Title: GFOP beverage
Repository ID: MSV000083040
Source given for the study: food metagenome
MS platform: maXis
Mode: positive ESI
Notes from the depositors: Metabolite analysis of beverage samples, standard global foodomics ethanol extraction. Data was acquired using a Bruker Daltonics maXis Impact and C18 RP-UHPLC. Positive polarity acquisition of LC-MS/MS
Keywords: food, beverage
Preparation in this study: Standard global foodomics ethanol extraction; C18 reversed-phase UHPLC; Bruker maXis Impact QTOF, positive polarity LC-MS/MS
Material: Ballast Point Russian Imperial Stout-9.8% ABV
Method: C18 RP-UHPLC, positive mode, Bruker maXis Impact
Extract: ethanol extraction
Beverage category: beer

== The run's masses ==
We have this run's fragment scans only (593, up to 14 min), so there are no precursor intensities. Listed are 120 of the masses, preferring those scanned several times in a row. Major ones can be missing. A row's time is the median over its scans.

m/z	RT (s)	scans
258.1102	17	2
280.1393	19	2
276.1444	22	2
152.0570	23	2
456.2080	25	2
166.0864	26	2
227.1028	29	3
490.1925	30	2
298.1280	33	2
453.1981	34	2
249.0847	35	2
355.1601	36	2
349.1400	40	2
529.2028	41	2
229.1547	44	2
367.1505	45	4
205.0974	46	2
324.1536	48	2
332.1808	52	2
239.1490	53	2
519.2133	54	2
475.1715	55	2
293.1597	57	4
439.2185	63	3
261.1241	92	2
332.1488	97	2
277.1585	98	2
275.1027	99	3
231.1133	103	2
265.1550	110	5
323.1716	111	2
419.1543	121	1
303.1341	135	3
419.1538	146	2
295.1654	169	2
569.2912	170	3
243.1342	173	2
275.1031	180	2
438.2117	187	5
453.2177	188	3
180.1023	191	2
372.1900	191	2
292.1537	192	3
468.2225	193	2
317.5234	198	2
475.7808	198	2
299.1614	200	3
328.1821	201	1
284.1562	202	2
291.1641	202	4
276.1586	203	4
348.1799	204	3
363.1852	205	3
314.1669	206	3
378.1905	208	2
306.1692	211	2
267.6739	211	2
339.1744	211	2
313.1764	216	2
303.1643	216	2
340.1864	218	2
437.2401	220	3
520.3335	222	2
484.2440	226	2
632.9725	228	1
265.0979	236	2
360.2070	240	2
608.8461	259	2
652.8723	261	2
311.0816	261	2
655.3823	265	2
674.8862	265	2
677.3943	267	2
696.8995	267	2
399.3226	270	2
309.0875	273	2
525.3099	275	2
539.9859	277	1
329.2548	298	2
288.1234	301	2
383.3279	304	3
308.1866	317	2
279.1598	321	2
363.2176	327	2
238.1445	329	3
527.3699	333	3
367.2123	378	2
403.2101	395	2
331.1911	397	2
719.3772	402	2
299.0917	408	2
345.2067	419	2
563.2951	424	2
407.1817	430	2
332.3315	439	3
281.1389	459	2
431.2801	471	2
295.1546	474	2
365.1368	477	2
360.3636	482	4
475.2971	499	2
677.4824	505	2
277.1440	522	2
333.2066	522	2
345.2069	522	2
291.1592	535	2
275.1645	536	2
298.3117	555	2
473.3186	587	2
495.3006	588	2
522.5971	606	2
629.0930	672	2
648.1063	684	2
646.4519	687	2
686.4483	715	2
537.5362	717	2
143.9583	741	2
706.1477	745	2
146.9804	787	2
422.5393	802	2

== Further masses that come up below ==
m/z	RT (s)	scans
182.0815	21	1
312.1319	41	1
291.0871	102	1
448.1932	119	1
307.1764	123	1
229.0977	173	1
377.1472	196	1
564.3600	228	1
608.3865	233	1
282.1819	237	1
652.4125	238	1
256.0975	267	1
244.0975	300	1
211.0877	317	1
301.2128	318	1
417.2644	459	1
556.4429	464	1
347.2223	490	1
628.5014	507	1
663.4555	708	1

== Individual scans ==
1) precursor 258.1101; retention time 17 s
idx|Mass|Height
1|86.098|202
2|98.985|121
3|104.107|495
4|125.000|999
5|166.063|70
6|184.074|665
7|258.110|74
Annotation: Level 2: Glycero-3-phosphocholine | C8H20NO6P | [M+H]+ | C[N+](C)(C)CCOP(=O)([O-])OCC(O)CO.
Peaks: 86.098 = C5H12N+ | 98.985 = H4O4P+ | 104.107 = C5H14NO+ choline | 125.000 = C2H6O4P+ | 166.063 = C5H13NO3P+ loss of C3H8O3 | 184.074 = C5H15NO4P+ phosphocholine head group | 258.110 = precursor

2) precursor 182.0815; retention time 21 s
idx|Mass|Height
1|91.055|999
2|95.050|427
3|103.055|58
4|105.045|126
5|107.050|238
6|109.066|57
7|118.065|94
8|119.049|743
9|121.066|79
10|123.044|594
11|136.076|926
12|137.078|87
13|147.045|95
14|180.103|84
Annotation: Putatively Tyrosine (C9H11NO3, [M+H]+): NC(Cc1ccc(O)cc1)C(=O)O.
Peaks: 91.055 = C7H7+ benzyl/tropylium | 95.050 = C6H7O+ loss of C3H5NO2 | 103.055 = C8H7+ loss of CH5NO3 | 107.050 = C7H7O+ hydroxybenzyl | 109.066 = C7H9O+ loss of C2H3NO2 | 118.065 = C8H8N+ loss of CH2O2 + H2O | 119.049 = C8H7O+ loss of CH5NO2 | 121.066 = C8H9O+ loss of CH3NO2 | 123.044 = C7H7O2+ loss of C2H5NO | 136.076 = C8H10NO+ tyrosine immonium | 147.045 = C9H7O2+ loss of H2O + NH3

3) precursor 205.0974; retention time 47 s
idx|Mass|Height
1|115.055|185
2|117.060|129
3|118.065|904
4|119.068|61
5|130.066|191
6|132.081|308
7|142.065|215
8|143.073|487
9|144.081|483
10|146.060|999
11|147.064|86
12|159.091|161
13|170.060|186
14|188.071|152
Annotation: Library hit: Tryptophan; C11H12N2O2; [M+H]+; NC(Cc1c[nH]c2ccccc12)C(=O)O. Regioisomers cannot be ruled out by MS2.
Peaks: 115.055 = C9H7+ loss of C2H6N2O2 | 118.065 = C8H8N+ loss of C3H5NO2 | 130.066 = C9H8N+ indolylmethyl (quinolinium) | 132.081 = C9H10N+ loss of C2H3NO2 | 142.065 = C10H8N+ loss of CH5NO2 | 143.073 = C10H9N+• | 144.081 = C10H10N+ loss of CH3NO2 | 146.060 = C9H8NO+ loss of C2H5NO | 159.091 = C10H11N2+ tryptophan immonium | 170.060 = C11H8NO+ loss of H2O + NH3 | 188.071 = C11H10NO2+ loss of NH3

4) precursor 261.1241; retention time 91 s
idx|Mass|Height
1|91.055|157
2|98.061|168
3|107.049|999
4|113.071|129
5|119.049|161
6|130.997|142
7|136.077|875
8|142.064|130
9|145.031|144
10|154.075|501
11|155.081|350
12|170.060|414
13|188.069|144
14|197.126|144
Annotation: [M+H]+ of C14H16N2O3. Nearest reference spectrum cyclo(tyrosyl-prolyl), c1cc(CC2N=C(O)C3CCCN3C2=O)ccc1O; the fit is partial, so an isomer is as likely.
Peaks: 91.055 = C7H7+ | 98.061 = C5H8NO+ | 107.049 = C7H7O+ | 113.071 = C5H9N2O+ | 119.049 = C8H7O+ | 136.077 = C8H10NO+ | 154.075 = C7H10N2O2+• | 155.081 = C7H11N2O2+

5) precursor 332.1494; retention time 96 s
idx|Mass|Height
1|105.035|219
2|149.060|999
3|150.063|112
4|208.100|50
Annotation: [M+NH4]+ of C18H18O5; probably Diethylene glycol dibenzoate, O=C(OCCOCCOC(=O)c1ccccc1)c1ccccc1 or a near isomer.
Ranked candidates for C18H18O5 [M+NH4]+: 0.49 Diethylene glycol dibenzoate, O=C(OCCOCCOC(=O)c1ccccc1)c1ccccc1 | 0.51 none of these
Peaks: 105.035 = C7H5O+ | 149.060 = C9H9O2+

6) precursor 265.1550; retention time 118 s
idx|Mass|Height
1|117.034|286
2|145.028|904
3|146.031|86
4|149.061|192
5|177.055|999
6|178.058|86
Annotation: Putatively Feruloylputrescine (C14H20N2O3, [M+H]+): c1c(C=CC(=O)NCCCCN)ccc(O)c1OC A positional isomer or stereoisomer could give the same spectrum.
Peaks: 117.034 = C8H5O+ | 145.028 = C9H5O2+ | 149.061 = C9H9O2+ | 177.055 = C10H9O3+ feruloyl acylium

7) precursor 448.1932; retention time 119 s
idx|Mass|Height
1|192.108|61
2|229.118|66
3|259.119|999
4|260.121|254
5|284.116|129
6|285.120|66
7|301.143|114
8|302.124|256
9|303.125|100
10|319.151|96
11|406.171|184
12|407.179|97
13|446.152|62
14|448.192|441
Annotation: [M+H]+ of C19H25N7O6; best candidate, uncertain: NC1=NC2NCC(CNc3ccc(C(=O)NC(CCC(=O)O)C(=O)O)cc3)NC2C(=O)N1.
Ranked candidates for C19H25N7O6 [M+H]+: 0.58 NC1=NC2NCC(CNc3ccc(C(=O)NC(CCC(=O)O)C(=O)O)cc3)NC2C(=O)N1 | 0.42 none of these
Peaks: 229.118 = C10H17N2O4+ | 285.120 = C11H17N4O5+ | 302.124 = C11H18N4O6+• | 319.151 = C14H19N6O3+ | 448.192 = precursor

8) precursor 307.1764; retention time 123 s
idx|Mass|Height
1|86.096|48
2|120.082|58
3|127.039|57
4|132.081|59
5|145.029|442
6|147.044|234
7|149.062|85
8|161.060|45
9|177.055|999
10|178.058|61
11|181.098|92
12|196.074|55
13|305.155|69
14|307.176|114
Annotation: [M+H]+ of C15H22N4O3; best candidate, uncertain: Feruloyl agmatine, COc1cc(C=CC(=O)NCCCCNC(=N)N)ccc1O.
Ranked candidates for C15H22N4O3 [M+H]+: 0.54 Feruloyl agmatine, COc1cc(C=CC(=O)NCCCCNC(=N)N)ccc1O | 0.46 none of these
Peaks: 86.096 = C5H12N+ | 127.039 = C6H7O3+ | 132.081 = C9H10N+ | 145.029 = C9H5O2+ | 147.044 = C9H7O2+ | 161.060 = C10H9O2+ | 177.055 = C10H9O3+ | 181.098 = C9H13N2O2+ | 307.176 = precursor

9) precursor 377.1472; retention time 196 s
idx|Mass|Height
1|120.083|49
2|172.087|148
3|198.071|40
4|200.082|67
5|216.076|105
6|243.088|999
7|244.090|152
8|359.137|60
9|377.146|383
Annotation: Best structure, with high confidence: Riboflavin, Cc1cc2nc3c(=O)[nH]c(=O)nc-3n(CC(O)C(O)C(O)CO)c2cc1C (C17H20N4O6, [M+H]+).
Ranked candidates for C17H20N4O6 [M+H]+: 0.92 Riboflavin, Cc1cc2nc3c(=O)[nH]c(=O)nc-3n(CC(O)C(O)C(O)CO)c2cc1C | 0.08 none of these
Peaks: 172.087 = C10H10N3+ | 200.082 = C11H10N3O+ | 359.137 = C17H19N4O5+ loss of H2O | 377.146 = precursor

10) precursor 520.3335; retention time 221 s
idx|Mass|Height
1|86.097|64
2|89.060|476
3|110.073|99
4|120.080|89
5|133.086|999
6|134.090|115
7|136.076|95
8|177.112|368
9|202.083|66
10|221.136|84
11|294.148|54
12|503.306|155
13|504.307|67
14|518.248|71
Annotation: [M+NH4]+ of C22H46O12, probably undecaethylene glycol, OCCOCCOCCOCCOCCOCCOCCOCCOCCOCCOCCO.
Ranked candidates for C22H46O12 [M+NH4]+: 0.90 undecaethylene glycol, OCCOCCOCCOCCOCCOCCOCCOCCOCCOCCOCCO | 0.10 none of these
Peaks: 89.060 = C4H9O2+ | 133.086 = C6H13O3+ | 177.112 = C8H17O4+ | 503.306 = C22H47O12+ loss of NH3

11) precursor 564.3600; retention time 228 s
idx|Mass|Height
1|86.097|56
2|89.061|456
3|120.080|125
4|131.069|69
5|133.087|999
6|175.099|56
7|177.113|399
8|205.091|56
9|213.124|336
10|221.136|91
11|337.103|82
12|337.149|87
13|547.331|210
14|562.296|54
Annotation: Best structure, with high confidence: dodecaethylene glycol, OCCOCCOCCOCCOCCOCCOCCOCCOCCOCCOCCOCCO (C24H50O13, [M+NH4]+). This scan alone may not settle the call.
Ranked candidates for C24H50O13 [M+NH4]+: 0.90 dodecaethylene glycol, OCCOCCOCCOCCOCCOCCOCCOCCOCCOCCOCCOCCO | 0.10 none of these
Peaks: 89.061 = C4H9O2+ | 133.087 = C6H13O3+ | 177.113 = C8H17O4+ | 547.331 = C24H51O13+ loss of NH3

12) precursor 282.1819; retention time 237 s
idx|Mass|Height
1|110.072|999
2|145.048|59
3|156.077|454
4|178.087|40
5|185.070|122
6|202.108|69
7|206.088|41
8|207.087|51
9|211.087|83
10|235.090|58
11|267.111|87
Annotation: [M+H]+ of C14H23N3O3; best candidate, uncertain: His-C8:0, CCCCCCCC(=O)NC(Cc1ncc[nH]1)C(=O)O.
Ranked candidates for C14H23N3O3 [M+H]+: 0.56 His-C8:0, CCCCCCCC(=O)NC(Cc1ncc[nH]1)C(=O)O | 0.07 3-(1H-imidazol-5-yl)-2-(octanoylamino)propanoic acid, CCCCCCCC(=O)NC(Cc1cnc[nH]1)C(=O)O | 0.37 none of these
Peaks: 110.072 = C5H8N3+ | 156.077 = C6H10N3O2+ | 178.087 = C10H12NO2+

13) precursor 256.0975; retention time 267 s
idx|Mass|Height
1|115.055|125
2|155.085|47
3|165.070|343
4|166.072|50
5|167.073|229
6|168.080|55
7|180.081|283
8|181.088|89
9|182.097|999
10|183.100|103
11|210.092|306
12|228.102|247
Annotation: [M+H]+ of C15H13NO3; best candidate, uncertain: O=Cc1ccc2n1C(Cc1ccccc1)C(=O)OC2.
Ranked candidates for C15H13NO3 [M+H]+: 0.63 O=Cc1ccc2n1C(Cc1ccccc1)C(=O)OC2 | 0.04 O=C(O)Cc1cc2c([nH]1)C(=O)c1ccccc1CC2 | 0.33 none of these
Peaks: 115.055 = C9H7+ | 155.085 = C12H11+ | 165.070 = C13H9+ loss of C2H5NO3 | 167.073 = C12H9N+• | 180.081 = C13H10N+ loss of C2H4O3 | 182.097 = C13H12N+ loss of C2H2O3 | 210.092 = C14H12NO+ loss of CH2O2 | 228.102 = C14H14NO2+ loss of CO

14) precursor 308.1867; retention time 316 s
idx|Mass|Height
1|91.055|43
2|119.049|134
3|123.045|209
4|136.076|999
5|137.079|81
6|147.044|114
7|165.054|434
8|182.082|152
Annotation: Level 2: Tyr-C8:0 | C17H25NO4 | [M+H]+ | CCCCCCCC(=O)NC(Cc1ccc(O)cc1)C(=O)O.
Peaks: 91.055 = C7H7+ benzyl/tropylium | 119.049 = C8H7O+ | 123.045 = C7H7O2+ | 136.076 = C8H10NO+ tyrosine immonium | 147.044 = C9H7O2+ | 165.054 = C9H9O3+ | 182.082 = C9H12NO3+

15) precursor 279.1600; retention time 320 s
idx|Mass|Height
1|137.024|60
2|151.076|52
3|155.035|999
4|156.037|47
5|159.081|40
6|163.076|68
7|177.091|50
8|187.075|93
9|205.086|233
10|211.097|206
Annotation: [M+H]+ of C16H22O4; best candidate, uncertain: CC(C)=CCC1=C(O)C(O)(CC=C(C)C)C(=O)CC1=O.
Ranked candidates for C16H22O4 [M+H]+: 0.53 CC(C)=CCC1=C(O)C(O)(CC=C(C)C)C(=O)CC1=O | 0.47 none of these
Peaks: 137.024 = C7H5O3+ | 151.076 = C9H11O2+ | 155.035 = C7H7O4+ | 159.081 = C11H11O+ | 163.076 = C10H11O2+ | 177.091 = C11H13O2+ | 205.086 = C12H13O3+ loss of C4H10O | 211.097 = C11H15O4+ loss of C5H8

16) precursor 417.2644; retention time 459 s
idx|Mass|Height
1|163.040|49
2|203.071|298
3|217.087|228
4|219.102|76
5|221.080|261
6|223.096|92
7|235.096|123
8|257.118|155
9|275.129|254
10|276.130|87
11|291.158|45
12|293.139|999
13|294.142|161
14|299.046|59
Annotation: [M+H]+ of C25H36O5; best candidate, uncertain: Colupox a, CC(C)=CCC1(CC=C(C)C)C(=O)C(C(=O)C(C)C)=C2OC(C(C)(C)O)CC2=C1O.
Ranked candidates for C25H36O5 [M+H]+: 0.53 Colupox a, CC(C)=CCC1(CC=C(C)C)C(=O)C(C(=O)C(C)C)=C2OC(C(C)(C)O)CC2=C1O | 0.07 CC(C)=CCC1=C2OC(C(C)(C)O)CC2(CC=C(C)C)C(=O)C(C(=O)C(C)C)=C1O | 0.03 Colupox b, CC(C)=CCC12CC(C(C)C)OC1=C(CC1OC1(C)C)C(O)=C(C(=O)C(C)C)C2=O | 0.37 none of these
Peaks: 163.040 = C9H7O3+ | 203.071 = C12H11O3+ | 217.087 = C13H13O3+ | 219.102 = C13H15O3+ | 221.080 = C12H13O4+ | 235.096 = C13H15O4+ | 257.118 = C16H17O3+ | 275.129 = C16H19O4+ | 293.139 = C16H21O5+

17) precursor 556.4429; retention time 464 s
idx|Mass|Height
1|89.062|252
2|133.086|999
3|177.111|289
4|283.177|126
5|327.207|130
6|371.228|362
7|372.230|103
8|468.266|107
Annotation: [M+NH4]+ of C28H58O9; probably Octaethylene glycol monododecyl ether, CCCCCCCCCCCCOCCOCCOCCOCCOCCOCCOCCOCCO or a near isomer. This scan alone may not settle the call.
Peaks: 133.086 = C6H13O3+ | 283.177 = C12H27O7+ | 371.228 = C16H35O9+

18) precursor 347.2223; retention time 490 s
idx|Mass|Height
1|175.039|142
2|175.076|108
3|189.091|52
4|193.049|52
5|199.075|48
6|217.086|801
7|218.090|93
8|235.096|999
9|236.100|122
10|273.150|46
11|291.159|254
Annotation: Tentatively Deoxyhumulone, CC(C)=CCc1c(O)c(CC=C(C)C)c(O)c(C(=O)CC(C)C)c1O or a related isomer (C21H30O4, [M+H]+).
Ranked candidates for C21H30O4 [M+H]+: 0.26 Deoxyhumulone, CC(C)=CCc1c(O)c(CC=C(C)C)c(O)c(C(=O)CC(C)C)c1O | 0.13 deoxyadlupulone, CCC(C)C(=O)c1c(O)c(CC=C(C)C)c(O)c(CC=C(C)C)c1O | 0.61 none of these
Peaks: 175.039 = C10H7O3+ | 175.076 = C11H11O2+ | 189.091 = C12H13O2+ | 193.049 = C10H9O4+ | 217.086 = C13H13O3+ | 235.096 = C13H15O4+ | 273.150 = C17H21O3+ loss of C4H10O | 291.159 = C17H23O4+ loss of C4H8

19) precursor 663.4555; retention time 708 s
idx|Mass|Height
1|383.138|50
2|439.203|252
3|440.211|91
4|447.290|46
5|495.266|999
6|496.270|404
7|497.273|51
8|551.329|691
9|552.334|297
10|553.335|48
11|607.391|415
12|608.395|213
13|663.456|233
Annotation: Neutral formula C42H63O4P ([M+H]+); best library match Tris(2,4-di-tert-butylphenyl)phosphate, SMILES C(C)(C)(C)c1ccc(OP(=O)(Oc2ccc(C(C)(C)C)cc2C(C)(C)C)Oc2ccc(C(C)(C)C)cc2C(C)(C)C)c(C(C)(C)C)c1.
Peaks: 439.203 = C26H32O4P+ | 495.266 = C30H40O4P+ | 551.329 = C34H48O4P+ | 607.391 = C38H56O4P+ loss of C4H8 | 663.456 = precursor

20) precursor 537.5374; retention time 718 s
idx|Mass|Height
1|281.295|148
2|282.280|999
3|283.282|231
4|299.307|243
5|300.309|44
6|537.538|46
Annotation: Tentatively N-[2-(hexadecanoylamino)ethyl]hexadecanamide, CCCCCCCCCCCCCCCC(=O)NCCNC(=O)CCCCCCCCCCCCCCC or a related isomer (C34H68N2O2, [M+H]+).
Peaks: 281.295 = C18H37N2+ | 282.280 = C18H36NO+ | 299.307 = C18H39N2O+ | 537.538 = precursor

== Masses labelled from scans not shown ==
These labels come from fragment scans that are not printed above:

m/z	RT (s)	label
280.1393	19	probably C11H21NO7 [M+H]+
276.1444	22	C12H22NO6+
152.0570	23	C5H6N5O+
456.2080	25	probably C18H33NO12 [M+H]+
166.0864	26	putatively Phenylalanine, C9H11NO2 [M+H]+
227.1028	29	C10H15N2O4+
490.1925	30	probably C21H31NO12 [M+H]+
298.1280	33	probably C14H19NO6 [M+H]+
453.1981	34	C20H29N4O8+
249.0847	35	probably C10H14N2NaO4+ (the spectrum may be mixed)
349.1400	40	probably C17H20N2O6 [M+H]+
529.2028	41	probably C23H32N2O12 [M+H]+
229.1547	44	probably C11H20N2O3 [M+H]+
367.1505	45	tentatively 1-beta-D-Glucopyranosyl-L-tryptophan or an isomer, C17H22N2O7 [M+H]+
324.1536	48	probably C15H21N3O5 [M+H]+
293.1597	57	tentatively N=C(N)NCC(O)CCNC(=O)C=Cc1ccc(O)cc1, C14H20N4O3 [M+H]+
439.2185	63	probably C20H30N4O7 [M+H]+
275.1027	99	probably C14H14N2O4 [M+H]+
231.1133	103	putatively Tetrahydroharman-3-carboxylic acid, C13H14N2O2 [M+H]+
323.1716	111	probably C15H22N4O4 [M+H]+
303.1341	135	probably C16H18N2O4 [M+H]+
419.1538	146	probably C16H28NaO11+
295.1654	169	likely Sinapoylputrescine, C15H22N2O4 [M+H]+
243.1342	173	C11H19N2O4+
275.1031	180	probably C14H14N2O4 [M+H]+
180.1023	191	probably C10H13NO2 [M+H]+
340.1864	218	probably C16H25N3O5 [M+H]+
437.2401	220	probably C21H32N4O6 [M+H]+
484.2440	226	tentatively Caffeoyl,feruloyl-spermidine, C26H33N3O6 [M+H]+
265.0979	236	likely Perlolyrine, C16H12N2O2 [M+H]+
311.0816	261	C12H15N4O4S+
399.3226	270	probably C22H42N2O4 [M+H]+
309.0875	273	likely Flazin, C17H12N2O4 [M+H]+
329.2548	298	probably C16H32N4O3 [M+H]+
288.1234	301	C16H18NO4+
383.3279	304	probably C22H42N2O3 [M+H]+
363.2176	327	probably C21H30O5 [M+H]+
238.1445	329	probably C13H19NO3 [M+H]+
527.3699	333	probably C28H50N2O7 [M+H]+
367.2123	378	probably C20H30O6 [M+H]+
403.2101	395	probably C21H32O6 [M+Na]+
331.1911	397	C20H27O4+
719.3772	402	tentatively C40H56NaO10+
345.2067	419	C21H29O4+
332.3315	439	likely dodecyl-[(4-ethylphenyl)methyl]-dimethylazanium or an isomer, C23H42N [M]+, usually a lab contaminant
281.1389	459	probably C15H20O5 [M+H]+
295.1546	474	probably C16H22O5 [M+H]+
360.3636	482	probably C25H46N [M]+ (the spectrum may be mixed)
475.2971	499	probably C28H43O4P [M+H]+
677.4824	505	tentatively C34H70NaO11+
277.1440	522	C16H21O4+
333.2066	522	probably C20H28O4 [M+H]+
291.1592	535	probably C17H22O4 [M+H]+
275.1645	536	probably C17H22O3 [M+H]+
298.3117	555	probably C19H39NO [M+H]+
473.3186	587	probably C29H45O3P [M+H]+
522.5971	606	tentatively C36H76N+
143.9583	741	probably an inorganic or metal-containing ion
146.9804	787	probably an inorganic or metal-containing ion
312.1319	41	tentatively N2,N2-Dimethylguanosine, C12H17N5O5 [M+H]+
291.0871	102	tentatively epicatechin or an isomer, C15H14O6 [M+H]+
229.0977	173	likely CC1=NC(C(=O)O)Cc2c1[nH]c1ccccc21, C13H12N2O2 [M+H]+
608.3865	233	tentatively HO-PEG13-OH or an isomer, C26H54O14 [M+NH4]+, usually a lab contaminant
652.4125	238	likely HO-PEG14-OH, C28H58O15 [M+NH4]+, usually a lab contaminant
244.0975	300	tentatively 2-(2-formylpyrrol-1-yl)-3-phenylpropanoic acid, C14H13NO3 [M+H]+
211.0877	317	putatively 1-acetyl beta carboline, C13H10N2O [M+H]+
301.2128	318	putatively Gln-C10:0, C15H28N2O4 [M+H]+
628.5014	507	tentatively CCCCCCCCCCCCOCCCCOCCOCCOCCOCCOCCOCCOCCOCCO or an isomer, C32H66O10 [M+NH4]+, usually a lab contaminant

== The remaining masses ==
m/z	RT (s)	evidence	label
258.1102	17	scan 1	putatively Glycero-3-phosphocholine, C8H20NO6P [M+H]+
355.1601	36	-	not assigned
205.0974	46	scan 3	putatively Tryptophan, C11H12N2O2 [M+H]+
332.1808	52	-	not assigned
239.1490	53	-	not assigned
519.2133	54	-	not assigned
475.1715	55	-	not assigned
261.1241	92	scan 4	tentatively cyclo(tyrosyl-prolyl) or an isomer, C14H16N2O3 [M+H]+
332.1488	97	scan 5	likely Diethylene glycol dibenzoate or an isomer, C18H18O5 [M+NH4]+, usually a lab contaminant
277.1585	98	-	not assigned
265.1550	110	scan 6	putatively Feruloylputrescine, C14H20N2O3 [M+H]+
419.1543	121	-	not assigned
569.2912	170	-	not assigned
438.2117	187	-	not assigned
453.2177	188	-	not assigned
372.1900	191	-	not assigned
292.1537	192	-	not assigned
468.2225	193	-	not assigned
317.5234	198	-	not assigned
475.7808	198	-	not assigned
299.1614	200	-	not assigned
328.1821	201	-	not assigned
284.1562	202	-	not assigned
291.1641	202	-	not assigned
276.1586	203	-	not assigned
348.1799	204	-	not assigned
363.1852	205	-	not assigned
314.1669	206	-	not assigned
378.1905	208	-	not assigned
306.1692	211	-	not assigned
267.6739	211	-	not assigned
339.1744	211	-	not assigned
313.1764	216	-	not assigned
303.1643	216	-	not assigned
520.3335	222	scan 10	likely undecaethylene glycol, C22H46O12 [M+NH4]+, usually a lab contaminant
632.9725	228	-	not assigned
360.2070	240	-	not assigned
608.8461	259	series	likely a PEG-type polymer or detergent, one of a series with steps of C2H4O
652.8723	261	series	likely a PEG-type polymer or detergent, one of a series with steps of C2H4O
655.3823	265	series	likely a PEG-type polymer or detergent, one of a series with steps of C2H4O
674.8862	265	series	likely a PEG-type polymer or detergent, one of a series with steps of C2H4O
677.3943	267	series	likely a PEG-type polymer or detergent, one of a series with steps of C2H4O
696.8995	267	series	likely a PEG-type polymer or detergent, one of a series with steps of C2H4O
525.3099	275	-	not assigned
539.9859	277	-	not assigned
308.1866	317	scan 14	putatively Tyr-C8:0, C17H25NO4 [M+H]+
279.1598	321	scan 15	tentatively CC(C)=CCC1=C(O)C(O)(CC=C(C)C)C(=O)CC1=O, C16H22O4 [M+H]+
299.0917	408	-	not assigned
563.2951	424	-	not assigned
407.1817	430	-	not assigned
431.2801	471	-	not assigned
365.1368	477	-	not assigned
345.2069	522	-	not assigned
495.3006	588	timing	probably [M+Na]+ of the molecule that gives 473.3186 (C29H45O3P)
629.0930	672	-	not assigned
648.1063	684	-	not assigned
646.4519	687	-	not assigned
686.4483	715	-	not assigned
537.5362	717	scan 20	tentatively N-[2-(hexadecanoylamino)ethyl]hexadecanamide or an isomer, C34H68N2O2 [M+H]+, usually a lab contaminant
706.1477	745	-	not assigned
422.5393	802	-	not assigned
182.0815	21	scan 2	putatively Tyrosine, C9H11NO3 [M+H]+
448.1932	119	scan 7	tentatively NC1=NC2NCC(CNc3ccc(C(=O)NC(CCC(=O)O)C(=O)O)cc3)NC2C(=O)N1, C19H25N7O6 [M+H]+
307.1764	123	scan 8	tentatively Feruloyl agmatine, C15H22N4O3 [M+H]+
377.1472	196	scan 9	Riboflavin, C17H20N4O6 [M+H]+
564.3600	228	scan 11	likely dodecaethylene glycol, C24H50O13 [M+NH4]+, usually a lab contaminant
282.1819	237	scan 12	tentatively His-C8:0, C14H23N3O3 [M+H]+
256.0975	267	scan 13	tentatively O=Cc1ccc2n1C(Cc1ccccc1)C(=O)OC2, C15H13NO3 [M+H]+
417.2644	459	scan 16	tentatively Colupox a, C25H36O5 [M+H]+
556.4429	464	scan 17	likely Octaethylene glycol monododecyl ether or an isomer, C28H58O9 [M+NH4]+, usually a lab contaminant
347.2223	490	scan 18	tentatively Deoxyhumulone or an isomer, C21H30O4 [M+H]+
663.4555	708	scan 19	putatively Tris(2,4-di-tert-butylphenyl)phosphate, C42H63O4P [M+H]+, usually a lab contaminant

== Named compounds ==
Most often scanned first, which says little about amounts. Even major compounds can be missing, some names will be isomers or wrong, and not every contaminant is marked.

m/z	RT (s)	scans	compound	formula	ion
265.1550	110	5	putatively Feruloylputrescine	C14H20N2O3	[M+H]+
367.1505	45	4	tentatively 1-beta-D-Glucopyranosyl-L-tryptophan or an isomer	C17H22N2O7	[M+H]+
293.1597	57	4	tentatively N=C(N)NCC(O)CCNC(=O)C=Cc1ccc(O)cc1	C14H20N4O3	[M+H]+
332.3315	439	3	likely dodecyl-[(4-ethylphenyl)methyl]-dimethylazanium or an isomer, usually a lab contaminant	C23H42N	[M]+
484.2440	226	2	tentatively Caffeoyl,feruloyl-spermidine	C26H33N3O6	[M+H]+
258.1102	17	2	putatively Glycero-3-phosphocholine	C8H20NO6P	[M+H]+
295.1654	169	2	likely Sinapoylputrescine	C15H22N2O4	[M+H]+
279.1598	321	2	tentatively CC(C)=CCC1=C(O)C(O)(CC=C(C)C)C(=O)CC1=O	C16H22O4	[M+H]+
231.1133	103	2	putatively Tetrahydroharman-3-carboxylic acid	C13H14N2O2	[M+H]+
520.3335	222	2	likely undecaethylene glycol, usually a lab contaminant	C22H46O12	[M+NH4]+
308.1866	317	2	putatively Tyr-C8:0	C17H25NO4	[M+H]+
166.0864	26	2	putatively Phenylalanine	C9H11NO2	[M+H]+
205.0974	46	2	putatively Tryptophan	C11H12N2O2	[M+H]+
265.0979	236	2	likely Perlolyrine	C16H12N2O2	[M+H]+
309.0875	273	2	likely Flazin	C17H12N2O4	[M+H]+
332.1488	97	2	likely Diethylene glycol dibenzoate or an isomer, usually a lab contaminant	C18H18O5	[M+NH4]+
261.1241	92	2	tentatively cyclo(tyrosyl-prolyl) or an isomer	C14H16N2O3	[M+H]+
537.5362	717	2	tentatively N-[2-(hexadecanoylamino)ethyl]hexadecanamide or an isomer, usually a lab contaminant	C34H68N2O2	[M+H]+
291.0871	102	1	tentatively epicatechin or an isomer	C15H14O6	[M+H]+
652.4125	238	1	likely HO-PEG14-OH, usually a lab contaminant	C28H58O15	[M+NH4]+
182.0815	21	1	putatively Tyrosine	C9H11NO3	[M+H]+
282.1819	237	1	tentatively His-C8:0	C14H23N3O3	[M+H]+
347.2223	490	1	tentatively Deoxyhumulone or an isomer	C21H30O4	[M+H]+
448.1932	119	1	tentatively NC1=NC2NCC(CNc3ccc(C(=O)NC(CCC(=O)O)C(=O)O)cc3)NC2C(=O)N1	C19H25N7O6	[M+H]+
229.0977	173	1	likely CC1=NC(C(=O)O)Cc2c1[nH]c1ccccc21	C13H12N2O2	[M+H]+
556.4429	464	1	likely Octaethylene glycol monododecyl ether or an isomer, usually a lab contaminant	C28H58O9	[M+NH4]+
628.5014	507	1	tentatively CCCCCCCCCCCCOCCCCOCCOCCOCCOCCOCCOCCOCCOCCO or an isomer, usually a lab contaminant	C32H66O10	[M+NH4]+
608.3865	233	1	tentatively HO-PEG13-OH or an isomer, usually a lab contaminant	C26H54O14	[M+NH4]+
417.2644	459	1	tentatively Colupox a	C25H36O5	[M+H]+
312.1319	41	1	tentatively N2,N2-Dimethylguanosine	C12H17N5O5	[M+H]+
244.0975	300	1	tentatively 2-(2-formylpyrrol-1-yl)-3-phenylpropanoic acid	C14H13NO3	[M+H]+
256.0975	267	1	tentatively O=Cc1ccc2n1C(Cc1ccccc1)C(=O)OC2	C15H13NO3	[M+H]+
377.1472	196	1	Riboflavin	C17H20N4O6	[M+H]+
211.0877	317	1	putatively 1-acetyl beta carboline	C13H10N2O	[M+H]+
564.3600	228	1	likely dodecaethylene glycol, usually a lab contaminant	C24H50O13	[M+NH4]+
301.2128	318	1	putatively Gln-C10:0	C15H28N2O4	[M+H]+
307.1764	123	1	tentatively Feruloyl agmatine	C15H22N4O3	[M+H]+
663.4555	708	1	putatively Tris(2,4-di-tert-butylphenyl)phosphate, usually a lab contaminant	C42H63O4P	[M+H]+